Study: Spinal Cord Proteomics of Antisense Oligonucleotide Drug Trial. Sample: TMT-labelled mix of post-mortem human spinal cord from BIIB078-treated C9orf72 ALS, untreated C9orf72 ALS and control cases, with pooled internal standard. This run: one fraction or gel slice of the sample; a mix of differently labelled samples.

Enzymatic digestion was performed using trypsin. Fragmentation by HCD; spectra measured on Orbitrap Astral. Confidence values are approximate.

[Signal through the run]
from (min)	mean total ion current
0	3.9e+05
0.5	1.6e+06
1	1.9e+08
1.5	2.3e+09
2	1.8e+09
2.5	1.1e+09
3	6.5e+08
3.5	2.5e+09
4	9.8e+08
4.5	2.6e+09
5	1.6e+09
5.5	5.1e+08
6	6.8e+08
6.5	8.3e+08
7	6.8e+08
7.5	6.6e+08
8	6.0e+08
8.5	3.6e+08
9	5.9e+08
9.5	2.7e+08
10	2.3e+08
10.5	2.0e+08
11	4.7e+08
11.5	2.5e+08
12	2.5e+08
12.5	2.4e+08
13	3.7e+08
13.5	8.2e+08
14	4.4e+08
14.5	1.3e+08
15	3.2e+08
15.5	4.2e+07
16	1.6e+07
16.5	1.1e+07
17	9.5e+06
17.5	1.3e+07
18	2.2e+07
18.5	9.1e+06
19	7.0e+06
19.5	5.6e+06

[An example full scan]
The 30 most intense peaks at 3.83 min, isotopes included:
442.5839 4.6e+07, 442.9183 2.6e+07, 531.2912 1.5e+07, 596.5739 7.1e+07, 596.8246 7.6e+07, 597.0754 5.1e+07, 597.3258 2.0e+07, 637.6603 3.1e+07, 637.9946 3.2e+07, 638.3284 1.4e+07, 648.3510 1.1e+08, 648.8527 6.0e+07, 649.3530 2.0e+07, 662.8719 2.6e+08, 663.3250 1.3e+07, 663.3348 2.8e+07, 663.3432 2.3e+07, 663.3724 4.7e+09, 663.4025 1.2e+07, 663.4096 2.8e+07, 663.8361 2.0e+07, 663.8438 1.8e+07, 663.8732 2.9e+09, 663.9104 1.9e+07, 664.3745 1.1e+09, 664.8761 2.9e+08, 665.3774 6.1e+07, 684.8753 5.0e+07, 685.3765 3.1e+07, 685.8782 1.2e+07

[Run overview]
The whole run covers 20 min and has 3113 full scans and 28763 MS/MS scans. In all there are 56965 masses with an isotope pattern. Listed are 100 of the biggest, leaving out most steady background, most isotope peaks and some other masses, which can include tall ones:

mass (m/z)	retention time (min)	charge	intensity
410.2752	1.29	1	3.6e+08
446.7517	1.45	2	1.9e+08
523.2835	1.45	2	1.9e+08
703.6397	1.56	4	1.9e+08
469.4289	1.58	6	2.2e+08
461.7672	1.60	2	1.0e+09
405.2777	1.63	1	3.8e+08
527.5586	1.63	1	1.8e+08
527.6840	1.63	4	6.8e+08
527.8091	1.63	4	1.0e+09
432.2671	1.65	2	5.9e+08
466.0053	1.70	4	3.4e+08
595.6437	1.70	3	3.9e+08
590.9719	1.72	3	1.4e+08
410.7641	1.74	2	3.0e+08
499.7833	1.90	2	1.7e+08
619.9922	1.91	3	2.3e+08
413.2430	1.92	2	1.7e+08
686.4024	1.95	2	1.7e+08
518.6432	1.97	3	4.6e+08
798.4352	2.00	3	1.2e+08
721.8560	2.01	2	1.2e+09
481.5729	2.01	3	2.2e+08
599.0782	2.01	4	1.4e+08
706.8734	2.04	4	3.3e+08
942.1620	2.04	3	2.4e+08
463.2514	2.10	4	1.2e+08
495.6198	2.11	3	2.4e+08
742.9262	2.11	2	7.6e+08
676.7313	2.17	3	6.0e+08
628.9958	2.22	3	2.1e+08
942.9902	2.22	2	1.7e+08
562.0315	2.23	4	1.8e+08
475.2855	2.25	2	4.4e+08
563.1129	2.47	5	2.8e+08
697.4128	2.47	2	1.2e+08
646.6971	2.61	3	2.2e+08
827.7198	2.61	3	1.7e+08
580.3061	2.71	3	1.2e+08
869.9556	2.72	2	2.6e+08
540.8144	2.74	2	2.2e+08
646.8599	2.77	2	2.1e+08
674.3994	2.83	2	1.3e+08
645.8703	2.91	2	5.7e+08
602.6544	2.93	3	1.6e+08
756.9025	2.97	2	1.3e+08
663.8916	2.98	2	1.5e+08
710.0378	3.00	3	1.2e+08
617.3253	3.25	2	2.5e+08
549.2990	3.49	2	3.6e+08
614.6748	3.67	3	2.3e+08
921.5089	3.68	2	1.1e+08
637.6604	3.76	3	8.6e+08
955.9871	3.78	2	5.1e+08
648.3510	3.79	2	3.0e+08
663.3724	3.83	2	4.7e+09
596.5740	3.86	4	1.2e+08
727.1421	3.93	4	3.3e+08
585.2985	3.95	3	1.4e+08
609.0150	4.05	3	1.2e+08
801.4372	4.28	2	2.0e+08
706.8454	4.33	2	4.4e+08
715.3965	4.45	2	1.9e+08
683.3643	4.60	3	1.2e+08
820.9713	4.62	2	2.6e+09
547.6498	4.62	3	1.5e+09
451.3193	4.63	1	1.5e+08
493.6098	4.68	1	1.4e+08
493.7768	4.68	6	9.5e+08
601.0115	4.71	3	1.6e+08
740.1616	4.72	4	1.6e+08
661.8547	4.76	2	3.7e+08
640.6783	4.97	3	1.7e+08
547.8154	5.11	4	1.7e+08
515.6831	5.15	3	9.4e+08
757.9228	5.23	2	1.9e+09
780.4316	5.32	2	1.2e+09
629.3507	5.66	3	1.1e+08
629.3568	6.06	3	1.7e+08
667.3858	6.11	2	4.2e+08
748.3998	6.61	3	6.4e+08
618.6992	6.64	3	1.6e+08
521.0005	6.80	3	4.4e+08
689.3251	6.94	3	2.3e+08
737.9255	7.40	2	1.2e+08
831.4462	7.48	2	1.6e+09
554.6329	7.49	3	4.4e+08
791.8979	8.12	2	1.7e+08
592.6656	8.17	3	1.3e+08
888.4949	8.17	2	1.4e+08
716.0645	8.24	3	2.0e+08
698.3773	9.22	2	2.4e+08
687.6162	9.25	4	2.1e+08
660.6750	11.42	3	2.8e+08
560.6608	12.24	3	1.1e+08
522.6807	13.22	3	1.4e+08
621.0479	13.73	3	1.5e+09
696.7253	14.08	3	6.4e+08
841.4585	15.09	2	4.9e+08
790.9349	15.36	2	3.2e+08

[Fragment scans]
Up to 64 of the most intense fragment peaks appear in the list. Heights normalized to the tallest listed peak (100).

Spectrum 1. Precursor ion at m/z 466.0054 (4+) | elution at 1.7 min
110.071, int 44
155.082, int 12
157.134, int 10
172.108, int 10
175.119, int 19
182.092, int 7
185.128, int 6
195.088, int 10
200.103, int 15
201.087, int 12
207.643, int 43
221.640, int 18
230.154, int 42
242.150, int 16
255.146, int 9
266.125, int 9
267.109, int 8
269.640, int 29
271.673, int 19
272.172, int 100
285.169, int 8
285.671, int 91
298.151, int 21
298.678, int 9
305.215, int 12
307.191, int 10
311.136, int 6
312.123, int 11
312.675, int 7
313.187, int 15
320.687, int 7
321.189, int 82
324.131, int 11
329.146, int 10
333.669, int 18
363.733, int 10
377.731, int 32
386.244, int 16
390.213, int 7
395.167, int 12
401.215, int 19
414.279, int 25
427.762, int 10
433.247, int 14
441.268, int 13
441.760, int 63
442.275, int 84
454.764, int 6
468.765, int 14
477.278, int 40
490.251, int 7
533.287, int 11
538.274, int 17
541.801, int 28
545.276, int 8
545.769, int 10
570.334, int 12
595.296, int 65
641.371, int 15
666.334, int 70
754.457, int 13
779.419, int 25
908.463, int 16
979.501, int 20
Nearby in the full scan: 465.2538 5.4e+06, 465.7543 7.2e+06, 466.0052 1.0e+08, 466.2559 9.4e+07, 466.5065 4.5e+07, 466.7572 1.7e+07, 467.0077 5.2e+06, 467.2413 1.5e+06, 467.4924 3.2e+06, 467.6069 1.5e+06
Call: [TMTpro]-HQALQAEIAGHEPR (99%)
From: Spectrin alpha chain, non-erythrocytic 1 (SPTAN1, Q13813)
Marked peaks:
110.071, int 44 (immonium H)
155.082, int 12 (none)
157.134, int 10 (int AL-CO)
172.108, int 10 (int QA-CO)
175.119, int 19 (y1)
182.092, int 7 (none)
185.128, int 6 (int AL)
195.088, int 10 (int GH)
200.103, int 15 (int QA)
201.087, int 12 (int AE)
207.643, int 43 (none)
221.640, int 18 (b1(2+))
230.154, int 42 (none)
242.150, int 16 (int LQ)
255.146, int 9 (y2-NH3)
266.125, int 9 (int AGH)
267.109, int 8 (int HE)
269.640, int 29 (y4(2+))
271.673, int 19 (none)
272.172, int 100 (y2)
285.169, int 8 (none)
285.671, int 91 (b2(2+))
298.151, int 21 (y5(2+))
298.678, int 9 (none)
305.215, int 12 (intact tag)
307.191, int 10 (none)
311.136, int 6 (int QAE-H2O)
312.123, int 11 (none)
312.675, int 7 (b3-NH3(2+))
313.187, int 15 (int QAL)
320.687, int 7 (none)
321.189, int 82 (b3(2+))
324.131, int 11 (int GHE)
329.146, int 10 (int QAE)
333.669, int 18 (y6(2+))
363.733, int 10 (none)
377.731, int 32 (b4(2+))
386.244, int 16 (none)
390.213, int 7 (y7(2+))
395.167, int 12 (int AGHE)
401.215, int 19 (y3)
414.279, int 25 (a1)
427.762, int 10 (none)
433.247, int 14 (b5-NH3(2+))
441.268, int 13 (none)
441.760, int 63 (b5(2+))
442.275, int 84 (b1)
454.764, int 6 (none)
468.765, int 14 (b6-NH3(2+))
477.278, int 40 (b6(2+))
490.251, int 7 (y9(2+))
533.287, int 11 (b7-NH3(2+))
538.274, int 17 (y4)
541.801, int 28 (b7(2+))
545.276, int 8 (y10-H2O(2+))
545.769, int 10 (y10-NH3(2+))
570.334, int 12 (b2)
595.296, int 65 (y5)
641.371, int 15 (b3)
666.334, int 70 (y6)
754.457, int 13 (b4)
779.419, int 25 (y7)
908.463, int 16 (y8)
979.501, int 20 (y9)

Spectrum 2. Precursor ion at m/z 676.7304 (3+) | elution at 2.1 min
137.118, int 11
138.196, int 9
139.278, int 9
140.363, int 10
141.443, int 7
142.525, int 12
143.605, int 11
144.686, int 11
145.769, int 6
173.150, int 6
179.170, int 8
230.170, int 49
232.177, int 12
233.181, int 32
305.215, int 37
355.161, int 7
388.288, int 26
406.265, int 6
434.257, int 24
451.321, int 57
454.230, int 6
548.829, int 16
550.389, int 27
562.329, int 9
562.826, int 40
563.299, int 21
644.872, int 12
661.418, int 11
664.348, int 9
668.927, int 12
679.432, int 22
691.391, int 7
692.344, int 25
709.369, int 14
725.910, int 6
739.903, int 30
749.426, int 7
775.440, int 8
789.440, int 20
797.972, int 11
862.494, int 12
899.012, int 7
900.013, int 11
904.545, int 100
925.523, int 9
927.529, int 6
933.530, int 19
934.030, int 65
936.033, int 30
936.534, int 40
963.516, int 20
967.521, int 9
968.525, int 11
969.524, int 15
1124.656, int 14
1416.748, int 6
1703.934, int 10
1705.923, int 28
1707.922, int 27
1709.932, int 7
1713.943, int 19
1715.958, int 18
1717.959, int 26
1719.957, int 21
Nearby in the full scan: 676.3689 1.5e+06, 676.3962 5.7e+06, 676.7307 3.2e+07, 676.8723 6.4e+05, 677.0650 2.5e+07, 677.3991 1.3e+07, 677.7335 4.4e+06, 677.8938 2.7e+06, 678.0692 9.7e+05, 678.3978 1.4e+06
Call: [TMTpro]-EEEK[TMTpro]PQEVK[TMTpro] (99%)
From: Neurofilament heavy polypeptide (NEFH, P12036)
Marked peaks:
137.118, int 11 (none)
138.196, int 9 (none)
139.278, int 9 (none)
140.363, int 10 (none)
141.443, int 7 (none)
142.525, int 12 (none)
143.605, int 11 (none)
144.686, int 11 (none)
145.769, int 6 (none)
173.150, int 6 (none)
179.170, int 8 (none)
230.170, int 49 (none)
232.177, int 12 (none)
233.181, int 32 (none)
305.215, int 37 (intact tag)
355.161, int 7 (int PQE)
388.288, int 26 (none)
406.265, int 6 (a1)
434.257, int 24 (b1)
451.321, int 57 (y1)
454.230, int 6 (int PQEV)
548.829, int 16 (none)
550.389, int 27 (y2)
562.329, int 9 (none)
562.826, int 40 (b4(2+))
563.299, int 21 (b2)
644.872, int 12 (none)
661.418, int 11 (y3-H2O)
664.348, int 9 (a3)
668.927, int 12 (y6(2+))
679.432, int 22 (y3)
691.391, int 7 (none)
692.344, int 25 (b3)
709.369, int 14 (none)
725.910, int 6 (none)
739.903, int 30 (b7(2+))
749.426, int 7 (none)
775.440, int 8 (none)
789.440, int 20 (b8(2+))
797.972, int 11 (y8(2+))
862.494, int 12 (none)
899.012, int 7 (none)
900.013, int 11 (none)
904.545, int 100 (y5)
925.523, int 9 (none)
927.529, int 6 (none)
933.530, int 19 (none)
934.030, int 65 (none)
936.033, int 30 (none)
936.534, int 40 (none)
963.516, int 20 (none)
967.521, int 9 (none)
968.525, int 11 (none)
969.524, int 15 (none)
1124.656, int 14 (b4)
1416.748, int 6 (none)
1703.934, int 10 (none)
1705.923, int 28 (none)
1707.922, int 27 (none)
1709.932, int 7 (none)
1713.943, int 19 (none)
1715.958, int 18 (none)
1717.959, int 26 (none)
1719.957, int 21 (none)

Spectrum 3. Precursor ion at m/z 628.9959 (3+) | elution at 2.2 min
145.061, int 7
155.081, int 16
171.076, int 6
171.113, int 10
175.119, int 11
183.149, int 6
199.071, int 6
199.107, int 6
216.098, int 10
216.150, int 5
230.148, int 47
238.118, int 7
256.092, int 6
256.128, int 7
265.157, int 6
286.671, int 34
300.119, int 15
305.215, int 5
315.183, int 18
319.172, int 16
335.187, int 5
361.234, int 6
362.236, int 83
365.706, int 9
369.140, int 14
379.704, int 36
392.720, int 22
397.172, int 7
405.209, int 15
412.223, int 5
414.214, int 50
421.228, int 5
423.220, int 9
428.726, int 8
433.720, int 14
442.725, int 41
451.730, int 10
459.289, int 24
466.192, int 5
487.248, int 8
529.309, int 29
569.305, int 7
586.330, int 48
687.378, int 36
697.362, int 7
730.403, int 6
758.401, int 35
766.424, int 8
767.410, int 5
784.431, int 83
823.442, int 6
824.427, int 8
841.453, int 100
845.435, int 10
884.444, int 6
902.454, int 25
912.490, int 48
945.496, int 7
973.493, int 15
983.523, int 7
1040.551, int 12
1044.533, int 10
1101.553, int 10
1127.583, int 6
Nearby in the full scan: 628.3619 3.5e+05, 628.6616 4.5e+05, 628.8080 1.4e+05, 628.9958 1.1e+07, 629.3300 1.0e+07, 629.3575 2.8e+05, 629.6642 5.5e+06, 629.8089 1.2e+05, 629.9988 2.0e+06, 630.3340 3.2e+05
Call: [TMTpro]-GPP[Oxidation]GESGAAGPTGPIGSR (75%); or none of these (25%)
From: Collagen alpha-2(I) chain (COL1A2, P08123), if the peptide is right
Marked peaks:
145.061, int 7 (int SG)
155.081, int 16 (int GP)
171.076, int 6 (int P[Oxidation]G)
171.113, int 10 (int IG)
175.119, int 11 (y1)
183.149, int 6 (none)
199.071, int 6 (none)
199.107, int 6 (int PT)
216.098, int 10 (int SGA)
216.150, int 5 (none)
230.148, int 47 (none)
238.118, int 7 (int GPT-H2O)
256.092, int 6 (none)
256.128, int 7 (int GPT)
265.157, int 6 (y5(2+))
286.671, int 34 (none)
300.119, int 15 (int P[Oxidation]GE)
305.215, int 5 (intact tag)
315.183, int 18 (none)
319.172, int 16 (y3)
335.187, int 5 (y7-H2O(2+))
361.234, int 6 (none)
362.236, int 83 (b1)
365.706, int 9 (none)
369.140, int 14 (none)
379.704, int 36 (none)
392.720, int 22 (y8(2+))
397.172, int 7 (int PP[Oxidation]GE)
405.209, int 15 (none)
412.223, int 5 (y9-H2O(2+))
414.214, int 50 (none)
421.228, int 5 (y9(2+))
423.220, int 9 (none)
428.726, int 8 (none)
433.720, int 14 (none)
442.725, int 41 (none)
451.730, int 10 (none)
459.289, int 24 (b2)
466.192, int 5 (none)
487.248, int 8 (none)
529.309, int 29 (y5)
569.305, int 7 (y6-NH3)
586.330, int 48 (y6)
687.378, int 36 (y7)
697.362, int 7 (none)
730.403, int 6 (a5)
758.401, int 35 (b5)
766.424, int 8 (y8-H2O)
767.410, int 5 (y8-NH3)
784.431, int 83 (y8)
823.442, int 6 (y9-H2O)
824.427, int 8 (y9-NH3)
841.453, int 100 (y9)
845.435, int 10 (b6)
884.444, int 6 (b7-H2O)
902.454, int 25 (b7)
912.490, int 48 (y10)
945.496, int 7 (a8)
973.493, int 15 (b8)
983.523, int 7 (y11)
1040.551, int 12 (y12)
1044.533, int 10 (b9)
1101.553, int 10 (b10)
1127.583, int 6 (y13)

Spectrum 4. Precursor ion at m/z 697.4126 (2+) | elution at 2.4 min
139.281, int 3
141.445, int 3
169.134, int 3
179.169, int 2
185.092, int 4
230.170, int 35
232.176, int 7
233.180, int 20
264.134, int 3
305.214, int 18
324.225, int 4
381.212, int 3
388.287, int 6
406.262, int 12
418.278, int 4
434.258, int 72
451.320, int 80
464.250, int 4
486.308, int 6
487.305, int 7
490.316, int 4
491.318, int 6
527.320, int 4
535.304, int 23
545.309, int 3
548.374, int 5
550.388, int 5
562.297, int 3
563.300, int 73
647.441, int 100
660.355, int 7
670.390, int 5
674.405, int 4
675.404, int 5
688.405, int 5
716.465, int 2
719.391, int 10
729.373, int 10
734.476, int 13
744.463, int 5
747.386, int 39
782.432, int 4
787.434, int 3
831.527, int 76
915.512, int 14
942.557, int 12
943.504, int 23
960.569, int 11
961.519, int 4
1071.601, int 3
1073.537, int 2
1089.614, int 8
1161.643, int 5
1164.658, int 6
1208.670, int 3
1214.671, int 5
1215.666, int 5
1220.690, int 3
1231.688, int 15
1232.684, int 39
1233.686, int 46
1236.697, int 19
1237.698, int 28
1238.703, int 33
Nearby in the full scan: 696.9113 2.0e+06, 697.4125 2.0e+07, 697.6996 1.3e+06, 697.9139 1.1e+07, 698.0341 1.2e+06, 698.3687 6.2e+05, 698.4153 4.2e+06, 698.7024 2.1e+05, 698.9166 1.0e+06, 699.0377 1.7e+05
Call: [TMTpro]-EEPSPVK[TMTpro] (99%)
From: Microtubule-associated protein 1B (MAP1B, P46821)
Marked peaks:
139.281, int 3 (none)
141.445, int 3 (none)
169.134, int 3 (none)
179.169, int 2 (none)
185.092, int 4 (int PS)
230.170, int 35 (none)
232.176, int 7 (none)
233.180, int 20 (none)
264.134, int 3 (none)
305.214, int 18 (intact tag)
324.225, int 4 (none)
381.212, int 3 (int PSPV)
388.287, int 6 (none)
406.262, int 12 (a1)
418.278, int 4 (none)
434.258, int 72 (b1)
451.320, int 80 (y1)
464.250, int 4 (none)
486.308, int 6 (none)
487.305, int 7 (none)
490.316, int 4 (none)
491.318, int 6 (none)
527.320, int 4 (none)
535.304, int 23 (a2)
545.309, int 3 (none)
548.374, int 5 (none)
550.388, int 5 (y2)
562.297, int 3 (none)
563.300, int 73 (b2)
647.441, int 100 (y3)
660.355, int 7 (b3)
670.390, int 5 (none)
674.405, int 4 (none)
675.404, int 5 (none)
688.405, int 5 (precursor-H2O(2+))
716.465, int 2 (y4-H2O)
719.391, int 10 (a4)
729.373, int 10 (b4-H2O)
734.476, int 13 (y4)
744.463, int 5 (none)
747.386, int 39 (b4)
782.432, int 4 (none)
787.434, int 3 (none)
831.527, int 76 (y5)
915.512, int 14 (a6)
942.557, int 12 (y6-H2O)
943.504, int 23 (b6)
960.569, int 11 (y6)
961.519, int 4 (none)
1071.601, int 3 (none)
1073.537, int 2 (none)
1089.614, int 8 (none)
1161.643, int 5 (none)
1164.658, int 6 (none)
1208.670, int 3 (none)
1214.671, int 5 (none)
1215.666, int 5 (none)
1220.690, int 3 (none)
1231.688, int 15 (none)
1232.684, int 39 (none)
1233.686, int 46 (none)
1236.697, int 19 (none)
1237.698, int 28 (none)
1238.703, int 33 (none)

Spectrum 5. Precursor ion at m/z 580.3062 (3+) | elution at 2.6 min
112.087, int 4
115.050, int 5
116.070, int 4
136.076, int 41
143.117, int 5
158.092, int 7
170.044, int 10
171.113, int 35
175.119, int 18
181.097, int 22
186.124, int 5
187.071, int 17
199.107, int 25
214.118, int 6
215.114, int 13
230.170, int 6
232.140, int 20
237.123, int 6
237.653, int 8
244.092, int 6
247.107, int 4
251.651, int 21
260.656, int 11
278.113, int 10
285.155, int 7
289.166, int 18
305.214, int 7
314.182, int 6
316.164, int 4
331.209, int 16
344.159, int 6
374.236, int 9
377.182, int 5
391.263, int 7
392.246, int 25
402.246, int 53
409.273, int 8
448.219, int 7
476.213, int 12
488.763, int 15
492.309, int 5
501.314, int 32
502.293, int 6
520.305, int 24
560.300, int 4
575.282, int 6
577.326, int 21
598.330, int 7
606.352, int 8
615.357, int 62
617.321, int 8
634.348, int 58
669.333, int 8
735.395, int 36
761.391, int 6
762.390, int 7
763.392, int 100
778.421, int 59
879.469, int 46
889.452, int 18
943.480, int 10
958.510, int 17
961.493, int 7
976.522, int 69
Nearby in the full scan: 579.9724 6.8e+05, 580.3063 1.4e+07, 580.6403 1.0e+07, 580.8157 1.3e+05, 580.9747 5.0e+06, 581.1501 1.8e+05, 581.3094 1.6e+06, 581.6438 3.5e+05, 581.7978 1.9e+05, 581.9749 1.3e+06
Call: [TMTpro]-SQGGEPTYNVAVGR (99%)
From: Profilin-2 (PFN2, P35080)
Marked peaks:
112.087, int 4 (immonium R-NH3)
115.050, int 5 (int GG)
116.070, int 4 (none)
136.076, int 41 (immonium Y)
143.117, int 5 (int VA-CO)
158.092, int 7 (y1-NH3)
170.044, int 10 (none)
171.113, int 35 (int VA)
175.119, int 18 (y1)
181.097, int 22 (int PT-H2O)
186.124, int 5 (int NV-CO)
187.071, int 17 (int GE)
199.107, int 25 (int PT)
214.118, int 6 (int NV)
215.114, int 13 (y2-NH3)
230.170, int 6 (none)
232.140, int 20 (y2)
237.123, int 6 (none)
237.653, int 8 (none)
244.092, int 6 (int GGE)
247.107, int 4 (none)
251.651, int 21 (none)
260.656, int 11 (none)
278.113, int 10 (int YN)
285.155, int 7 (int NVA)
289.166, int 18 (none)
305.214, int 7 (intact tag)
314.182, int 6 (y3-NH3)
316.164, int 4 (none)
331.209, int 16 (y3)
344.159, int 6 (none)
374.236, int 9 (none)
377.182, int 5 (int YNV)
391.263, int 7 (none)
392.246, int 25 (b1)
402.246, int 53 (y4)
409.273, int 8 (none)
448.219, int 7 (int YNVA)
476.213, int 12 (int PTYN)
488.763, int 15 (y9(2+))
492.309, int 5 (a2)
501.314, int 32 (y5)
502.293, int 6 (b2-H2O)
520.305, int 24 (b2)
560.300, int 4 (b3-NH3)
575.282, int 6 (int PTYNV)
577.326, int 21 (b3)
598.330, int 7 (y6-NH3)
606.352, int 8 (a4)
615.357, int 62 (y6)
617.321, int 8 (b4-NH3)
634.348, int 58 (b4)
669.333, int 8 (none)
735.395, int 36 (a5)
761.391, int 6 (y7-NH3)
762.390, int 7 (none)
763.392, int 100 (b5)
778.421, int 59 (y7)
879.469, int 46 (y8)
889.452, int 18 (none)
943.480, int 10 (b7-H2O)
958.510, int 17 (y9-H2O)
961.493, int 7 (b7)
976.522, int 69 (y9)

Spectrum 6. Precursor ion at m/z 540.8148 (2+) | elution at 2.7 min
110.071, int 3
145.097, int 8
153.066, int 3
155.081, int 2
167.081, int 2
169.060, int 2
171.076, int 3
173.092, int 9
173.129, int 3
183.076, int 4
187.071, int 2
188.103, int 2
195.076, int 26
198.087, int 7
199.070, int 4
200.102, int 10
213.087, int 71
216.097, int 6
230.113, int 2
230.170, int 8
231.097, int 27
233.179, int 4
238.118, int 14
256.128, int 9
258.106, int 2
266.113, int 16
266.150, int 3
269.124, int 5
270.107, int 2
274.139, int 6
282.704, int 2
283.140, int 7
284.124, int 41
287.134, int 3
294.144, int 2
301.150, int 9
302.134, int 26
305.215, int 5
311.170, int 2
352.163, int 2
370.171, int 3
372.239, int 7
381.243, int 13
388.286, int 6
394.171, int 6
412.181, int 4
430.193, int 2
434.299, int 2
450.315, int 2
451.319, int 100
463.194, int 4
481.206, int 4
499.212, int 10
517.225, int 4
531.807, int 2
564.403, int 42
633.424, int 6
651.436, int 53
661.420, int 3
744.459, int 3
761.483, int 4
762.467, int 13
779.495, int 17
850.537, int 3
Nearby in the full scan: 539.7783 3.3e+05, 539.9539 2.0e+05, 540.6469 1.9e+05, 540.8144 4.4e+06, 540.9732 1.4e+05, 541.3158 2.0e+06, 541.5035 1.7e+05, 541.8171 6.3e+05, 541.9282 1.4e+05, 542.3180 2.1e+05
Call: [Acetyl]-STAQSLK[TMTpro] (99%)
From: Acylphosphatase-2 (ACYP2, P14621)
Marked peaks:
110.071, int 3 (none)
145.097, int 8 (int TA-CO)
153.066, int 3 (none)
155.081, int 2 (int TA-H2O)
167.081, int 2 (none)
169.060, int 2 (none)
171.076, int 3 (none)
173.092, int 9 (int TA)
173.129, int 3 (none)
183.076, int 4 (none)
187.071, int 2 (none)
188.103, int 2 (int QS-CO)
195.076, int 26 (none)
198.087, int 7 (int QS-H2O)
199.070, int 4 (none)
200.102, int 10 (int AQ)
213.087, int 71 (b2-H2O)
216.097, int 6 (int QS)
230.113, int 2 (none)
230.170, int 8 (none)
231.097, int 27 (b2)
233.179, int 4 (none)
238.118, int 14 (none)
256.128, int 9 (none)
258.106, int 2 (none)
266.113, int 16 (none)
266.150, int 3 (none)
269.124, int 5 (int AQS-H2O)
270.107, int 2 (none)
274.139, int 6 (a3)
282.704, int 2 (none)
283.140, int 7 (int TAQ-H2O)
284.124, int 41 (b3-H2O)
287.134, int 3 (int AQS)
294.144, int 2 (none)
301.150, int 9 (int TAQ)
302.134, int 26 (b3)
305.215, int 5 (intact tag)
311.170, int 2 (none)
352.163, int 2 (none)
370.171, int 3 (none)
372.239, int 7 (none)
381.243, int 13 (y4-H2O(2+))
388.286, int 6 (none)
394.171, int 6 (none)
412.181, int 4 (b4-H2O)
430.193, int 2 (b4)
434.299, int 2 (none)
450.315, int 2 (none)
451.319, int 100 (y1)
463.194, int 4 (none)
481.206, int 4 (none)
499.212, int 10 (b5-H2O)
517.225, int 4 (b5)
531.807, int 2 (precursor-H2O(2+))
564.403, int 42 (y2)
633.424, int 6 (y3-H2O)
651.436, int 53 (y3)
661.420, int 3 (none)
744.459, int 3 (none)
761.483, int 4 (y4-H2O)
762.467, int 13 (y4-NH3)
779.495, int 17 (y4)
850.537, int 3 (y5)

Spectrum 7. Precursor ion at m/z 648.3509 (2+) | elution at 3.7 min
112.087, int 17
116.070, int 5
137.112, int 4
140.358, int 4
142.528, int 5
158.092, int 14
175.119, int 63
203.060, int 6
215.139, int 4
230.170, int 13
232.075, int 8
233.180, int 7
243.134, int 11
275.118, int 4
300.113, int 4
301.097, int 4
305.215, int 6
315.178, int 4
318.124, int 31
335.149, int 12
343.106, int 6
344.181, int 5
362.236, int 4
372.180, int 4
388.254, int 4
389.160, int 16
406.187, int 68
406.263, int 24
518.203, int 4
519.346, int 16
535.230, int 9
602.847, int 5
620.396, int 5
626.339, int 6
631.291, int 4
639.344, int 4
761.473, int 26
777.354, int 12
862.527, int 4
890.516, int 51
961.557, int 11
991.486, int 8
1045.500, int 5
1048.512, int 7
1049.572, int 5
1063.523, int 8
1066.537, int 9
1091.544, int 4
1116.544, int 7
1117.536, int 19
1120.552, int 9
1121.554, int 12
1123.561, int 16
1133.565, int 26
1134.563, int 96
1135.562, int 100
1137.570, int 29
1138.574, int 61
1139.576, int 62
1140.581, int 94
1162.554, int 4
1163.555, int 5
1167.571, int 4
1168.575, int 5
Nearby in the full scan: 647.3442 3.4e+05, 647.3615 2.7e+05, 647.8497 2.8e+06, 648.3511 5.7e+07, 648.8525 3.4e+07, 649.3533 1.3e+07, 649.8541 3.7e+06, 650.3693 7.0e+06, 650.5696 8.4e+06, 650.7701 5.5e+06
Call: [TMTpro]-TLEIEAC[Carbamidomethyl]R (99%)
From: Neurofilament light polypeptide (NEFL, P07196)
Marked peaks:
112.087, int 17 (immonium R-NH3)
116.070, int 5 (none)
137.112, int 4 (none)
140.358, int 4 (none)
142.528, int 5 (none)
158.092, int 14 (y1-NH3)
175.119, int 63 (y1)
203.060, int 6 (none)
215.139, int 4 (none)
230.170, int 13 (none)
232.075, int 8 (none)
233.180, int 7 (none)
243.134, int 11 (none)
275.118, int 4 (none)
300.113, int 4 (none)
301.097, int 4 (none)
305.215, int 6 (intact tag)
315.178, int 4 (none)
318.124, int 31 (y2-NH3)
335.149, int 12 (y2)
343.106, int 6 (none)
344.181, int 5 (none)
362.236, int 4 (none)
372.180, int 4 (none)
388.254, int 4 (none)
389.160, int 16 (y3-NH3)
406.187, int 68 (y3)
406.263, int 24 (b1)
518.203, int 4 (y4-NH3)
519.346, int 16 (b2)
535.230, int 9 (y4)
602.847, int 5 (none)
620.396, int 5 (a3)
626.339, int 6 (none)
631.291, int 4 (y5-NH3)
639.344, int 4 (precursor-H2O(2+))
761.473, int 26 (b4)
777.354, int 12 (y6)
862.527, int 4 (none)
890.516, int 51 (b5)
961.557, int 11 (b6)
991.486, int 8 (none)
1045.500, int 5 (none)
1048.512, int 7 (none)
1049.572, int 5 (none)
1063.523, int 8 (none)
1066.537, int 9 (none)
1091.544, int 4 (none)
1116.544, int 7 (none)
1117.536, int 19 (none)
1120.552, int 9 (none)
1121.554, int 12 (none)
1123.561, int 16 (none)
1133.565, int 26 (none)
1134.563, int 96 (none)
1135.562, int 100 (none)
1137.570, int 29 (none)
1138.574, int 61 (none)
1139.576, int 62 (none)
1140.581, int 94 (none)
1162.554, int 4 (none)
1163.555, int 5 (none)
1167.571, int 4 (none)
1168.575, int 5 (none)

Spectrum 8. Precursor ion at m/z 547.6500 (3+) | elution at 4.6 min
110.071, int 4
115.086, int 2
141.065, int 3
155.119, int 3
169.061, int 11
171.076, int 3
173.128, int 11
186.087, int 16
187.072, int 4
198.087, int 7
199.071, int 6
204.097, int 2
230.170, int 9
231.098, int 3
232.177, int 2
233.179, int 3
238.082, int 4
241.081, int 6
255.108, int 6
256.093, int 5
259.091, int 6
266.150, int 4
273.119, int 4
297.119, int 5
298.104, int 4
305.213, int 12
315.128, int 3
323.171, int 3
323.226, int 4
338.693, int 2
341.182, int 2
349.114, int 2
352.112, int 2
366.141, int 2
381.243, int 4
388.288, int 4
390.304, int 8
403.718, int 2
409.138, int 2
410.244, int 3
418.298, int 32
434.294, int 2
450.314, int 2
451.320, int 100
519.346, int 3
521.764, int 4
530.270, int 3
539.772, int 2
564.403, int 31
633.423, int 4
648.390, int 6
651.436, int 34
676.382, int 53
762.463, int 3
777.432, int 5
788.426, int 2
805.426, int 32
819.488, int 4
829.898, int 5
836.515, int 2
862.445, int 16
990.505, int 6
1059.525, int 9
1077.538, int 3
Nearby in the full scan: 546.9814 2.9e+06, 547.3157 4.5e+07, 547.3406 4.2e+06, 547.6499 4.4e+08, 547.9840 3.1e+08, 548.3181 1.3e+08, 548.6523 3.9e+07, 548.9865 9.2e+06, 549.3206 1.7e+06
Call: [TMTpro]-LEEEGQSLK[TMTpro] (99%)
From: Glial fibrillary acidic protein (GFAP, P14136)
Marked peaks:
110.071, int 4 (none)
115.086, int 2 (none)
141.065, int 3 (none)
155.119, int 3 (none)
169.061, int 11 (int EG-H2O)
171.076, int 3 (none)
173.128, int 11 (none)
186.087, int 16 (int GQ)
187.072, int 4 (int EG)
198.087, int 7 (none)
199.071, int 6 (none)
204.097, int 2 (none)
230.170, int 9 (none)
231.098, int 3 (int EE-CO)
232.177, int 2 (none)
233.179, int 3 (none)
238.082, int 4 (none)
241.081, int 6 (int EE-H2O)
255.108, int 6 (int GQS-H2O)
256.093, int 5 (none)
259.091, int 6 (int EE)
266.150, int 4 (none)
273.119, int 4 (int GQS)
297.119, int 5 (int EGQ-H2O)
298.104, int 4 (none)
305.213, int 12 (intact tag)
315.128, int 3 (int EGQ)
323.171, int 3 (none)
323.226, int 4 (none)
338.693, int 2 (none)
341.182, int 2 (none)
349.114, int 2 (none)
352.112, int 2 (none)
366.141, int 2 (none)
381.243, int 4 (y4-H2O(2+))
388.288, int 4 (none)
390.304, int 8 (a1)
403.718, int 2 (none)
409.138, int 2 (none)
410.244, int 3 (y5-NH3(2+))
418.298, int 32 (b1)
434.294, int 2 (y1-NH3)
450.314, int 2 (none)
451.320, int 100 (y1)
519.346, int 3 (a2)
521.764, int 4 (none)
530.270, int 3 (none)
539.772, int 2 (none)
564.403, int 31 (y2)
633.423, int 4 (y3-H2O)
648.390, int 6 (a3)
651.436, int 34 (y3)
676.382, int 53 (b3)
762.463, int 3 (y4-NH3)
777.432, int 5 (a4)
788.426, int 2 (none)
805.426, int 32 (b4)
819.488, int 4 (y5-NH3)
829.898, int 5 (none)
836.515, int 2 (y5)
862.445, int 16 (b5)
990.505, int 6 (b6)
1059.525, int 9 (b7-H2O)
1077.538, int 3 (b7)

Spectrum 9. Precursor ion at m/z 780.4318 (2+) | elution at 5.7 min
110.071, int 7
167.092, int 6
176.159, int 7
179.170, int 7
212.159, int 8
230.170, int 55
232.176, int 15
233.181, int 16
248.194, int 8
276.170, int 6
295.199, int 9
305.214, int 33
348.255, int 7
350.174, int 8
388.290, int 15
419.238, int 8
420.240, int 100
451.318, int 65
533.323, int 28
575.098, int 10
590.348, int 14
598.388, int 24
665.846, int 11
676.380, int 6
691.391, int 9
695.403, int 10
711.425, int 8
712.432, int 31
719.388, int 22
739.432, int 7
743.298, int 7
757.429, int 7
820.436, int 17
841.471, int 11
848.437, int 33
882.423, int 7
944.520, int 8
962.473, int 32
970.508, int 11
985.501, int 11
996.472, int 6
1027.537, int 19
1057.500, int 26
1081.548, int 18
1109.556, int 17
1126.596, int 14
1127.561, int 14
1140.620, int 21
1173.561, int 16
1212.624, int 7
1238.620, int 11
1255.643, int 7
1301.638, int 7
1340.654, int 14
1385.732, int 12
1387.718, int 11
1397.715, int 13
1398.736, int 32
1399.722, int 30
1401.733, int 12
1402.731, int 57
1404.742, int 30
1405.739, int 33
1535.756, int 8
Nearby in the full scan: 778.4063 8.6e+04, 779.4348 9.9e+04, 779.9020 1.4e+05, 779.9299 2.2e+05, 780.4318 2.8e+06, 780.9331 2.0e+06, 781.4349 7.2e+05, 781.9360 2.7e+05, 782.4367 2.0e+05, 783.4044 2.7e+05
Call: [TMTpro]-DLGEENFK[TMTpro] (99%)
From: Albumin (ALB, P02768)
Marked peaks:
110.071, int 7 (none)
167.092, int 6 (none)
176.159, int 7 (none)
179.170, int 7 (none)
212.159, int 8 (none)
230.170, int 55 (none)
232.176, int 15 (none)
233.181, int 16 (none)
248.194, int 8 (none)
276.170, int 6 (none)
295.199, int 9 (none)
305.214, int 33 (intact tag)
348.255, int 7 (none)
350.174, int 8 (none)
388.290, int 15 (none)
419.238, int 8 (none)
420.240, int 100 (b1)
451.318, int 65 (y1)
533.323, int 28 (b2)
575.098, int 10 (none)
590.348, int 14 (b3)
598.388, int 24 (y2)
665.846, int 11 (none)
676.380, int 6 (none)
691.391, int 9 (a4)
695.403, int 10 (y3-NH3)
711.425, int 8 (none)
712.432, int 31 (y3)
719.388, int 22 (b4)
739.432, int 7 (none)
743.298, int 7 (none)
757.429, int 7 (none)
820.436, int 17 (a5)
841.471, int 11 (y4)
848.437, int 33 (b5)
882.423, int 7 (none)
944.520, int 8 (none)
962.473, int 32 (b6)
970.508, int 11 (y5)
985.501, int 11 (none)
996.472, int 6 (none)
1027.537, int 19 (y6)
1057.500, int 26 (none)
1081.548, int 18 (none)
1109.556, int 17 (none)
1126.596, int 14 (none)
1127.561, int 14 (none)
1140.620, int 21 (y7)
1173.561, int 16 (none)
1212.624, int 7 (none)
1238.620, int 11 (none)
1255.643, int 7 (none)
1301.638, int 7 (none)
1340.654, int 14 (none)
1385.732, int 12 (none)
1387.718, int 11 (none)
1397.715, int 13 (none)
1398.736, int 32 (none)
1399.722, int 30 (none)
1401.733, int 12 (none)
1402.731, int 57 (none)
1404.742, int 30 (none)
1405.739, int 33 (none)
1535.756, int 8 (none)

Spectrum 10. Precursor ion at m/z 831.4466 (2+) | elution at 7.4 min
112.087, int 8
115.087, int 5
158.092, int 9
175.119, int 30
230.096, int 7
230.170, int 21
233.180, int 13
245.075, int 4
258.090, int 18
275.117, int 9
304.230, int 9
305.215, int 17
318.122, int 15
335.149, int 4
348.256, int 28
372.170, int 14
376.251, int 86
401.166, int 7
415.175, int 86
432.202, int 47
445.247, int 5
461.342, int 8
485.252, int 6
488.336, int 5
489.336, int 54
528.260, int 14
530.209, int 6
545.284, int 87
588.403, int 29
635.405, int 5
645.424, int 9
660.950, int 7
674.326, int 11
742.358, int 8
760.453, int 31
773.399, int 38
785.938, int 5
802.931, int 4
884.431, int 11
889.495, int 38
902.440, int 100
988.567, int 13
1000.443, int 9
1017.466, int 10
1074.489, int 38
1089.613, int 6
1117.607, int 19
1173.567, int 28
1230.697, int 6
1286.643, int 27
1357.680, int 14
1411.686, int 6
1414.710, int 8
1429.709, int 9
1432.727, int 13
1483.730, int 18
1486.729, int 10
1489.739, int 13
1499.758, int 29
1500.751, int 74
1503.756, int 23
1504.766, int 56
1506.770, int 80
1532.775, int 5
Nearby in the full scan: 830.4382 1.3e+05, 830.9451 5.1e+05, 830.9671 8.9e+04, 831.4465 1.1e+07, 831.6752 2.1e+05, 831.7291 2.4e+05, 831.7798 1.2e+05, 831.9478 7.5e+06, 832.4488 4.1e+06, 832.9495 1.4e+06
Call: [TMTpro]-ALVGDEVELPC[Carbamidomethyl]R (99%)
From: Myelin-oligodendrocyte glycoprotein (MOG, Q16653)
Marked peaks:
112.087, int 8 (immonium R-NH3)
115.087, int 5 (none)
158.092, int 9 (y1-NH3)
175.119, int 30 (y1)
230.096, int 7 (int PC[Carbamidomethyl]-CO)
230.170, int 21 (none)
233.180, int 13 (none)
245.075, int 4 (int DE)
258.090, int 18 (int PC[Carbamidomethyl])
275.117, int 9 (none)
304.230, int 9 (none)
305.215, int 17 (intact tag)
318.122, int 15 (y2-NH3)
335.149, int 4 (y2)
348.256, int 28 (a1)
372.170, int 14 (none)
376.251, int 86 (b1)
401.166, int 7 (int VGDE)
415.175, int 86 (y3-NH3)
432.202, int 47 (y3)
445.247, int 5 (none)
461.342, int 8 (a2)
485.252, int 6 (none)
488.336, int 5 (none)
489.336, int 54 (b2)
528.260, int 14 (y4-NH3)
530.209, int 6 (none)
545.284, int 87 (y4)
588.403, int 29 (b3)
635.405, int 5 (none)
645.424, int 9 (b4)
660.950, int 7 (none)
674.326, int 11 (y5)
742.358, int 8 (none)
760.453, int 31 (b5)
773.399, int 38 (y6)
785.938, int 5 (none)
802.931, int 4 (none)
884.431, int 11 (y7-H2O)
889.495, int 38 (b6)
902.440, int 100 (y7)
988.567, int 13 (b7)
1000.443, int 9 (y8-NH3)
1017.466, int 10 (y8)
1074.489, int 38 (y9)
1089.613, int 6 (a8)
1117.607, int 19 (b8)
1173.567, int 28 (y10)
1230.697, int 6 (b9)
1286.643, int 27 (y11)
1357.680, int 14 (none)
1411.686, int 6 (none)
1414.710, int 8 (none)
1429.709, int 9 (none)
1432.727, int 13 (none)
1483.730, int 18 (none)
1486.729, int 10 (none)
1489.739, int 13 (none)
1499.758, int 29 (none)
1500.751, int 74 (none)
1503.756, int 23 (none)
1504.766, int 56 (none)
1506.770, int 80 (none)
1532.775, int 5 (none)

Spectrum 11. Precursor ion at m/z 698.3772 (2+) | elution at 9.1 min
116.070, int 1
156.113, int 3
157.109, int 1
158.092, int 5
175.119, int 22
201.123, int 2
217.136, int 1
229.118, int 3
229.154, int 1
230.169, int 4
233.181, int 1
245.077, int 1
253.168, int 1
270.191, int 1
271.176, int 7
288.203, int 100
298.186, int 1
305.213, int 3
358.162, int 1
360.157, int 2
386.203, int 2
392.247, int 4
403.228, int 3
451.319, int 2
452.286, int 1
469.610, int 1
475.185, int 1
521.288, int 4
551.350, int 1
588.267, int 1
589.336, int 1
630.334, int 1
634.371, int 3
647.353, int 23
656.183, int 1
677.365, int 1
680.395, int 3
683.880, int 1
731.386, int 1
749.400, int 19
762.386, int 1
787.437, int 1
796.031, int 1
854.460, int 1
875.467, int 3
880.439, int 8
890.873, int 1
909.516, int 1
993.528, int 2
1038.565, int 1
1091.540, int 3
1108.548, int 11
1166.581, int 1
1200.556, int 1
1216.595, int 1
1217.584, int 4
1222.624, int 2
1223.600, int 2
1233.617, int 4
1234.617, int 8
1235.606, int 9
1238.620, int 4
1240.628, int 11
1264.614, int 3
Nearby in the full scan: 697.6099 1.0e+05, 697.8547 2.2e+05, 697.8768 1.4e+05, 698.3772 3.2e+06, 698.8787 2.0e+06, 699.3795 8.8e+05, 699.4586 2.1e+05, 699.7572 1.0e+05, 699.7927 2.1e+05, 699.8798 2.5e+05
Call: [TMTpro]-SELDMLDIR (99%)
From: Annexin A6 (ANXA6, P08133)
Marked peaks:
116.070, int 1 (none)
156.113, int 3 (none)
157.109, int 1 (y1-H2O)
158.092, int 5 (y1-NH3)
175.119, int 22 (y1)
201.123, int 2 (int LD-CO)
217.136, int 1 (none)
229.118, int 3 (int LD)
229.154, int 1 (none)
230.169, int 4 (none)
233.181, int 1 (none)
245.077, int 1 (none)
253.168, int 1 (none)
270.191, int 1 (y2-H2O)
271.176, int 7 (y2-NH3)
288.203, int 100 (y2)
298.186, int 1 (none)
305.213, int 3 (intact tag)
358.162, int 1 (int ELD)
360.157, int 2 (int LDM)
386.203, int 2 (y3-NH3)
392.247, int 4 (b1)
403.228, int 3 (y3)
451.319, int 2 (none)
452.286, int 1 (none)
469.610, int 1 (none)
475.185, int 1 (int DMLD)
521.288, int 4 (b2)
551.350, int 1 (none)
588.267, int 1 (none)
589.336, int 1 (none)
630.334, int 1 (none)
634.371, int 3 (b3)
647.353, int 23 (y5)
656.183, int 1 (none)
677.365, int 1 (none)
680.395, int 3 (none)
683.880, int 1 (none)
731.386, int 1 (b4-H2O)
749.400, int 19 (b4)
762.386, int 1 (y6)
787.437, int 1 (none)
796.031, int 1 (none)
854.460, int 1 (none)
875.467, int 3 (y7)
880.439, int 8 (b5)
890.873, int 1 (none)
909.516, int 1 (none)
993.528, int 2 (b6)
1038.565, int 1 (none)
1091.540, int 3 (none)
1108.548, int 11 (b7)
1166.581, int 1 (none)
1200.556, int 1 (none)
1216.595, int 1 (none)
1217.584, int 4 (none)
1222.624, int 2 (none)
1223.600, int 2 (none)
1233.617, int 4 (none)
1234.617, int 8 (none)
1235.606, int 9 (none)
1238.620, int 4 (none)
1240.628, int 11 (none)
1264.614, int 3 (none)

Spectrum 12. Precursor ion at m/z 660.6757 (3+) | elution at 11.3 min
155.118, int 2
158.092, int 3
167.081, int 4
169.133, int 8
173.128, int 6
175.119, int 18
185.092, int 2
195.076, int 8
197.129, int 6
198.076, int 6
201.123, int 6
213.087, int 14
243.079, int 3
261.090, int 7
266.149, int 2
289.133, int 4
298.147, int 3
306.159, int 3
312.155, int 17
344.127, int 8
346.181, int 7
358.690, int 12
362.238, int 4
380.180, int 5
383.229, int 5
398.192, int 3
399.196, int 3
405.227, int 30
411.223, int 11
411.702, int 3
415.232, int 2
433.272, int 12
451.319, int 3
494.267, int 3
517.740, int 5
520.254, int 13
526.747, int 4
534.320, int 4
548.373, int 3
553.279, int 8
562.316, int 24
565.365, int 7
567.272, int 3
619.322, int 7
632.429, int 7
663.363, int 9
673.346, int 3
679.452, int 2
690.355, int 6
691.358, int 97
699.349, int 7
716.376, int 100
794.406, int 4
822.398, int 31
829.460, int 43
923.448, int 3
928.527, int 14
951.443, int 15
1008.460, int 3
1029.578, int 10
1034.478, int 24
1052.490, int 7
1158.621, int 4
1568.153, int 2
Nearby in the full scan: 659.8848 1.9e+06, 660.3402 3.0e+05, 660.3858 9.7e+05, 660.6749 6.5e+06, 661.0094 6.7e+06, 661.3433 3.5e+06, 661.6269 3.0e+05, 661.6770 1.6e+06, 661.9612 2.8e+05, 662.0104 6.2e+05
Call: [TMTpro]-GAEEMETVIPVDVMR (99%)
From: Parkinson disease protein 7 (PARK7, Q99497)
Marked peaks:
155.118, int 2 (none)
158.092, int 3 (y1-NH3)
167.081, int 4 (none)
169.133, int 8 (int PV-CO)
173.128, int 6 (int TV-CO)
175.119, int 18 (y1)
185.092, int 2 (none)
195.076, int 8 (none)
197.129, int 6 (int PV)
198.076, int 6 (none)
201.123, int 6 (int TV)
213.087, int 14 (none)
243.079, int 3 (int EM-H2O)
261.090, int 7 (int EM)
266.149, int 2 (none)
289.133, int 4 (y2-NH3)
298.147, int 3 (none)
306.159, int 3 (y2)
312.155, int 17 (int PVD)
344.127, int 8 (none)
346.181, int 7 (none)
358.690, int 12 (y6(2+))
362.238, int 4 (b1)
380.180, int 5 (none)
383.229, int 5 (none)
398.192, int 3 (none)
399.196, int 3 (none)
405.227, int 30 (y3)
411.223, int 11 (int PVDV)
411.702, int 3 (none)
415.232, int 2 (y7(2+))
433.272, int 12 (b2)
451.319, int 3 (none)
494.267, int 3 (none)
517.740, int 5 (none)
520.254, int 13 (y4)
526.747, int 4 (none)
534.320, int 4 (a3)
548.373, int 3 (none)
553.279, int 8 (none)
562.316, int 24 (b3)
565.365, int 7 (none)
567.272, int 3 (none)
619.322, int 7 (y5)
632.429, int 7 (none)
663.363, int 9 (a4)
673.346, int 3 (b4-H2O)
679.452, int 2 (none)
690.355, int 6 (none)
691.358, int 97 (b4)
699.349, int 7 (y6-NH3)
716.376, int 100 (y6)
794.406, int 4 (a5)
822.398, int 31 (b5)
829.460, int 43 (y7)
923.448, int 3 (a6)
928.527, int 14 (y8)
951.443, int 15 (b6)
1008.460, int 3 (none)
1029.578, int 10 (y9)
1034.478, int 24 (b7-H2O)
1052.490, int 7 (b7)
1158.621, int 4 (y10)
1568.153, int 2 (none)

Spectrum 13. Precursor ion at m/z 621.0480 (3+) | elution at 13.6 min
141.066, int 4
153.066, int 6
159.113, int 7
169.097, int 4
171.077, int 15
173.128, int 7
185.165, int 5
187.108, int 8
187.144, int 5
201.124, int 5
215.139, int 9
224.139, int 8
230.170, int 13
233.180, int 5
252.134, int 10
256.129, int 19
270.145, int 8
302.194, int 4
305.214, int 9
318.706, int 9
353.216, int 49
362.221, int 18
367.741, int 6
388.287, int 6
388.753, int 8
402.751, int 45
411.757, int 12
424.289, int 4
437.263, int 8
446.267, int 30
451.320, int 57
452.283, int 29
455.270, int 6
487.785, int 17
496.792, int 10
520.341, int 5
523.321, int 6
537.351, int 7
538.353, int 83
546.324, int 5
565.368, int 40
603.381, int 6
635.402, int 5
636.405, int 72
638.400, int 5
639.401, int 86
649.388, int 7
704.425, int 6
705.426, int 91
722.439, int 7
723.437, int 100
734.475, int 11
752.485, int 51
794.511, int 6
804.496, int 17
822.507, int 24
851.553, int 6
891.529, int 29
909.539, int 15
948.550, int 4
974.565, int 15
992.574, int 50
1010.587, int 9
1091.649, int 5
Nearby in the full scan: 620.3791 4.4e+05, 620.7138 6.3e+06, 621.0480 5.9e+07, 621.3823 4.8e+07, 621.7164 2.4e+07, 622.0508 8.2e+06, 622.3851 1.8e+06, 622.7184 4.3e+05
Call: [TMTpro]-FLASVSTVLTSK[TMTpro] (99%)
From: Hemoglobin subunit alpha (HBA1, P69905) (or a close relative)
Marked peaks:
141.066, int 4 (none)
153.066, int 6 (none)
159.113, int 7 (int SV-CO)
169.097, int 4 (int SV-H2O)
171.077, int 15 (none)
173.128, int 7 (int TV-CO)
185.165, int 5 (none)
187.108, int 8 (int SV)
187.144, int 5 (int LT-CO)
201.124, int 5 (int TV)
215.139, int 9 (int LT)
224.139, int 8 (none)
230.170, int 13 (none)
233.180, int 5 (none)
252.134, int 10 (none)
256.129, int 19 (none)
270.145, int 8 (none)
302.194, int 4 (none)
305.214, int 9 (intact tag)
318.706, int 9 (none)
353.216, int 49 (none)
362.221, int 18 (none)
367.741, int 6 (y4-H2O(2+))
388.287, int 6 (none)
388.753, int 8 (none)
402.751, int 45 (none)
411.757, int 12 (none)
424.289, int 4 (a1)
437.263, int 8 (none)
446.267, int 30 (none)
451.320, int 57 (y1)
452.283, int 29 (b1)
455.270, int 6 (none)
487.785, int 17 (none)
496.792, int 10 (none)
520.341, int 5 (y2-H2O)
523.321, int 6 (none)
537.351, int 7 (none)
538.353, int 83 (y2)
546.324, int 5 (none)
565.368, int 40 (b2)
603.381, int 6 (none)
635.402, int 5 (none)
636.405, int 72 (b3)
638.400, int 5 (none)
639.401, int 86 (y3)
649.388, int 7 (none)
704.425, int 6 (none)
705.426, int 91 (y11(2+))
722.439, int 7 (none)
723.437, int 100 (b4)
734.475, int 11 (y4-H2O)
752.485, int 51 (y4)
794.511, int 6 (a5)
804.496, int 17 (b5-H2O)
822.507, int 24 (b5)
851.553, int 6 (y5)
891.529, int 29 (b6-H2O)
909.539, int 15 (b6)
948.550, int 4 (none)
974.565, int 15 (none)
992.574, int 50 (b7-H2O)
1010.587, int 9 (b7)
1091.649, int 5 (b8-H2O)

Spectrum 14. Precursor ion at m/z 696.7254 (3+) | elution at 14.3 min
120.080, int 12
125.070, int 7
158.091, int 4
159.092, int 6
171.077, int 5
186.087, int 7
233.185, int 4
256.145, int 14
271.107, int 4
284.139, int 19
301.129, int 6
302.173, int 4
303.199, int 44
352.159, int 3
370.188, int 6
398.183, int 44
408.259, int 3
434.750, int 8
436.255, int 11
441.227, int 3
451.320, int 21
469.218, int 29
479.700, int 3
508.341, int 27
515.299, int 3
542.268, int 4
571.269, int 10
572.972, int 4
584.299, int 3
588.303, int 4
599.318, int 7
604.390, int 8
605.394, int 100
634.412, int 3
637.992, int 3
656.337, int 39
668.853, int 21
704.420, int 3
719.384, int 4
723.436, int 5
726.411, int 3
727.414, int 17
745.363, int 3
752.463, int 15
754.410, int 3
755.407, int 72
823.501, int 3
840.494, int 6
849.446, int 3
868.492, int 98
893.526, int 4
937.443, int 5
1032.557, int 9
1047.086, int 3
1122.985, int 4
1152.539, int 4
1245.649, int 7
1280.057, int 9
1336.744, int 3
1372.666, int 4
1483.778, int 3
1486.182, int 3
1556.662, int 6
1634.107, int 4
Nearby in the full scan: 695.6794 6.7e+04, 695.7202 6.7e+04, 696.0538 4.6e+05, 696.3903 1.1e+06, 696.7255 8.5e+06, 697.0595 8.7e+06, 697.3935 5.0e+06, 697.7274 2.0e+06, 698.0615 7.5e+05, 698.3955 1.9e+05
Call: [TMTpro]-MYGVLPWNAFPGK[TMTpro] (99%)
From: Myelin proteolipid protein (PLP1, P60201)
Marked peaks:
120.080, int 12 (immonium F)
125.070, int 7 (none)
158.091, int 4 (int NA-CO)
159.092, int 6 (immonium W)
171.077, int 5 (none)
186.087, int 7 (int NA)
233.185, int 4 (none)
256.145, int 14 (int PW-CO)
271.107, int 4 (none)
284.139, int 19 (int PW)
301.129, int 6 (int WN)
302.173, int 4 (none)
303.199, int 44 (y3(2+))
352.159, int 3 (none)
370.188, int 6 (none)
398.183, int 44 (int PWN)
408.259, int 3 (a1)
434.750, int 8 (none)
436.255, int 11 (b1)
441.227, int 3 (none)
451.320, int 21 (y1)
469.218, int 29 (int PWNA)
479.700, int 3 (none)
508.341, int 27 (y2)
515.299, int 3 (none)
542.268, int 4 (none)
571.269, int 10 (none)
572.972, int 4 (none)
584.299, int 3 (none)
588.303, int 4 (none)
599.318, int 7 (b2)
604.390, int 8 (none)
605.394, int 100 (y3)
634.412, int 3 (none)
637.992, int 3 (none)
656.337, int 39 (b3)
668.853, int 21 (none)
704.420, int 3 (none)
719.384, int 4 (none)
723.436, int 5 (none)
726.411, int 3 (none)
727.414, int 17 (a4)
745.363, int 3 (none)
752.463, int 15 (y4)
754.410, int 3 (none)
755.407, int 72 (b4)
823.501, int 3 (y5)
840.494, int 6 (a5)
849.446, int 3 (none)
868.492, int 98 (b5)
893.526, int 4 (none)
937.443, int 5 (none)
1032.557, int 9 (none)
1047.086, int 3 (none)
1122.985, int 4 (none)
1152.539, int 4 (none)
1245.649, int 7 (none)
1280.057, int 9 (none)
1336.744, int 3 (none)
1372.666, int 4 (none)
1483.778, int 3 (b10)
1486.182, int 3 (none)
1556.662, int 6 (none)
1634.107, int 4 (none)

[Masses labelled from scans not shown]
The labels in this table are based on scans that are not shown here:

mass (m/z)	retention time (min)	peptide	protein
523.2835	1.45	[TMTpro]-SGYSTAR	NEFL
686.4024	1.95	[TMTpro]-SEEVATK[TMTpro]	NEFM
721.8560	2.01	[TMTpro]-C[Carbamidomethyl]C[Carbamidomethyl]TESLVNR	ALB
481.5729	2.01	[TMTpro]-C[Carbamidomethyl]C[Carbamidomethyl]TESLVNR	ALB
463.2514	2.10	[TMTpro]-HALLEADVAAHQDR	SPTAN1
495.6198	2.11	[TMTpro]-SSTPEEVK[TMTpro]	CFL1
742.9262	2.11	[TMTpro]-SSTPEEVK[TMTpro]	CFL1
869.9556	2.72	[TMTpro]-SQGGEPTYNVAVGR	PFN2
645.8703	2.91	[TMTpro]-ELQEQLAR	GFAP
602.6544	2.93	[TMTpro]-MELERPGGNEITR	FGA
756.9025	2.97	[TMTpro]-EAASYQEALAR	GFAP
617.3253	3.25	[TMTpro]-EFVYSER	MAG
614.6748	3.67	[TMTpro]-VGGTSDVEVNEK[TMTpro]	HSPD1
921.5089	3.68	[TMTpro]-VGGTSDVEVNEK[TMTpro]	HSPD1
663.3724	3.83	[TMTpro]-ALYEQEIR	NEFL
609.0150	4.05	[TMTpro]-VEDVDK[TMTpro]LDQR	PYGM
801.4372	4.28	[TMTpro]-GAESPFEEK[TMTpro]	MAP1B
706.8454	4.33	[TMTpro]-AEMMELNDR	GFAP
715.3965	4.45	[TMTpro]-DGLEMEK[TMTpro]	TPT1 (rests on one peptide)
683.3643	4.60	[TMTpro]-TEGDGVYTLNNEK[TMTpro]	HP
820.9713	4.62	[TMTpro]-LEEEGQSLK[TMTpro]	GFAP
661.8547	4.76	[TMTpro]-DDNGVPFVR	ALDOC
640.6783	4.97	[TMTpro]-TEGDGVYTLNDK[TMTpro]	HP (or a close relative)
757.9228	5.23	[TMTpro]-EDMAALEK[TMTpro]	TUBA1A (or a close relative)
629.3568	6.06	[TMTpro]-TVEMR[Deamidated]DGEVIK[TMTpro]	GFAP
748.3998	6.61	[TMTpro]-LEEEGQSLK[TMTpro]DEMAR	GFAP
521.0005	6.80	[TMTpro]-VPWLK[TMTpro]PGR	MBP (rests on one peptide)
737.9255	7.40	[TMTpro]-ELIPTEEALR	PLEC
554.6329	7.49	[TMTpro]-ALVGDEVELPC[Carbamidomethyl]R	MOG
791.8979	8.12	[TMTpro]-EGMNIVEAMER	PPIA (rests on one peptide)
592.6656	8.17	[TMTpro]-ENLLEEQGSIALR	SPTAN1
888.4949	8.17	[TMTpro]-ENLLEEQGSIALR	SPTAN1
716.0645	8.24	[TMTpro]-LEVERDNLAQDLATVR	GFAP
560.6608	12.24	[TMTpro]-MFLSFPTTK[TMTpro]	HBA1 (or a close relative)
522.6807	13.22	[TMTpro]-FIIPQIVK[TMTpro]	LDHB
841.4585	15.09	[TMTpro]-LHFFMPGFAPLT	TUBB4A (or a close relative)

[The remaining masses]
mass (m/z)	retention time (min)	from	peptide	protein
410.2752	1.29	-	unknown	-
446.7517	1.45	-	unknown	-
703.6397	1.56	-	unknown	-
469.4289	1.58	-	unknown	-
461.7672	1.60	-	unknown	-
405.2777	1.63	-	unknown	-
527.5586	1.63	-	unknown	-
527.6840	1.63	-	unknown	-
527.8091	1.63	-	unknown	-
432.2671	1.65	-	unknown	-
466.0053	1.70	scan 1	[TMTpro]-HQALQAEIAGHEPR	SPTAN1
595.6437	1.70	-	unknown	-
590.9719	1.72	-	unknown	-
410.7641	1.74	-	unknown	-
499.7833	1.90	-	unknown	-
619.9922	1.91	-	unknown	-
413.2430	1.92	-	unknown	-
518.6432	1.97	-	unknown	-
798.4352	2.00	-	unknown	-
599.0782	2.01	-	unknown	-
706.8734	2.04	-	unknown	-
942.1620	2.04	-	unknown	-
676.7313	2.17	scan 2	[TMTpro]-EEEK[TMTpro]PQEVK[TMTpro]	NEFH
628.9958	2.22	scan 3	[TMTpro]-GPP[Oxidation]GESGAAGPTGPIGSR (uncertain)	COL1A2, if the peptide is right
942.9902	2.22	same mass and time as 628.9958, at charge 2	[TMTpro]-GPP[Oxidation]GESGAAGPTGPIGSR (uncertain)	COL1A2, if the peptide is right
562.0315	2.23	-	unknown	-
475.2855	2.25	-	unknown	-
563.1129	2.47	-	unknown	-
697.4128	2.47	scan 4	[TMTpro]-EEPSPVK[TMTpro]	MAP1B
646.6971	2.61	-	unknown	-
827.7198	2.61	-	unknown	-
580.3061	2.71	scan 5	[TMTpro]-SQGGEPTYNVAVGR	PFN2
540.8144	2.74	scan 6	[Acetyl]-STAQSLK[TMTpro]	ACYP2
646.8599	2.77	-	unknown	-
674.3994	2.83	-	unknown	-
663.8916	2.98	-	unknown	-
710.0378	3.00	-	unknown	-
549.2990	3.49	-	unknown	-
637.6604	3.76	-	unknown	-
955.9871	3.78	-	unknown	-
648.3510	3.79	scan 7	[TMTpro]-TLEIEAC[Carbamidomethyl]R	NEFL
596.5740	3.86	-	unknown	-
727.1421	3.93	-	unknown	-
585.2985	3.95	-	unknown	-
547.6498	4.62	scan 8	[TMTpro]-LEEEGQSLK[TMTpro]	GFAP
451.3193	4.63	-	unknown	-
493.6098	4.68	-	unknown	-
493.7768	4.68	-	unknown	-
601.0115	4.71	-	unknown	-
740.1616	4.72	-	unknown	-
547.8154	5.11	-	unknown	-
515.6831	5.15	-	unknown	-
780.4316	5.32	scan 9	[TMTpro]-DLGEENFK[TMTpro]	ALB
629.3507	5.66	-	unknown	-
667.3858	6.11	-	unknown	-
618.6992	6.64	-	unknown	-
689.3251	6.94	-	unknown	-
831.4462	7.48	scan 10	[TMTpro]-ALVGDEVELPC[Carbamidomethyl]R	MOG
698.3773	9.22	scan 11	[TMTpro]-SELDMLDIR	ANXA6
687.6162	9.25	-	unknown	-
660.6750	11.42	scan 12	[TMTpro]-GAEEMETVIPVDVMR	PARK7
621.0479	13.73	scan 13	[TMTpro]-FLASVSTVLTSK[TMTpro]	HBA1 (or a close relative)
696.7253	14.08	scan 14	[TMTpro]-MYGVLPWNAFPGK[TMTpro]	PLP1
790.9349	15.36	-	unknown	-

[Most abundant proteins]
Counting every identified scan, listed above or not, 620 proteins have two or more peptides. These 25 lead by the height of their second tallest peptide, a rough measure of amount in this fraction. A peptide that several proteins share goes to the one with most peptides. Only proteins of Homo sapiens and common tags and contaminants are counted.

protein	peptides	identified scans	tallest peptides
Glial fibrillary acidic protein (GFAP, P14136)	44	84	2.6e+09 6.4e+08 5.7e+08
Neurofilament light polypeptide (NEFL, P07196)	13	23	4.7e+09 3.0e+08 1.9e+08
Hemoglobin subunit alpha (HBA1, P69905)	10	36	1.5e+09 2.6e+08 1.1e+08
Albumin (ALB, P02768)	18	31	1.2e+09 2.2e+08 1.9e+07
Spectrin alpha chain, non-erythrocytic 1 (SPTAN1, Q13813)	34	48	3.4e+08 1.4e+08 1.2e+08
Microtubule-associated protein 1B (MAP1B, P46821)	17	22	2.0e+08 1.2e+08 5.7e+06
Haptoglobin (HP, P00738)	4	11	1.7e+08 1.2e+08 4.0e+06
Annexin A6 (ANXA6, P08133)	10	18	2.4e+08 1.1e+08 9.4e+06
60 kDa heat shock protein, mitochondrial (HSPD1, P10809)	5	9	2.3e+08 7.6e+07 9.3e+05
Plectin (PLEC, Q15149)	28	40	1.2e+08 6.9e+07 6.2e+07
Spectrin beta chain, non-erythrocytic 1 (SPTBN1, Q01082)	18	30	8.8e+07 6.6e+07 5.2e+07
Neurofilament medium polypeptide (NEFM, P07197)	20	35	1.7e+08 6.5e+07 3.3e+07
Neurofilament heavy polypeptide (NEFH, P12036)	16	25	6.0e+08 6.4e+07 6.2e+07
Collagen alpha-2(I) chain (COL1A2, P08123)	6	9	2.1e+08 5.2e+07 5.9e+06
Myelin proteolipid protein (PLP1, P60201)	10	48	6.4e+08 4.9e+07 3.9e+06
Stress-70 protein, mitochondrial (HSPA9, P38646)	9	14	4.8e+07 4.8e+07 1.4e+07
Tubulin-folding cofactor B (TBCB, Q99426)	2	3	4.5e+07 4.4e+07
Fructose-bisphosphate aldolase C (ALDOC, P09972)	6	7	3.7e+08 4.3e+07 7.2e+05
Septin-4 (SEPTIN4, O43236)	2	3	6.1e+07 3.8e+07
Ezrin (EZR, P15311)	4	6	3.3e+07 3.2e+07 3.5e+06
Hemoglobin subunit beta (HBB, P68871)	16	24	6.3e+07 2.7e+07 2.6e+07
Fibrinogen alpha chain (FGA, P02671)	8	11	1.6e+08 2.7e+07 6.6e+06
Actin, cytoplasmic 2 (ACTG1, P63261)	13	18	8.6e+07 2.4e+07 2.4e+07
Protein disulfide-isomerase (P4HB, P07237)	3	6	4.4e+07 2.4e+07 0
Aconitate hydratase, mitochondrial (ACO2, Q99798)	6	9	3.5e+07 2.1e+07 5.1e+06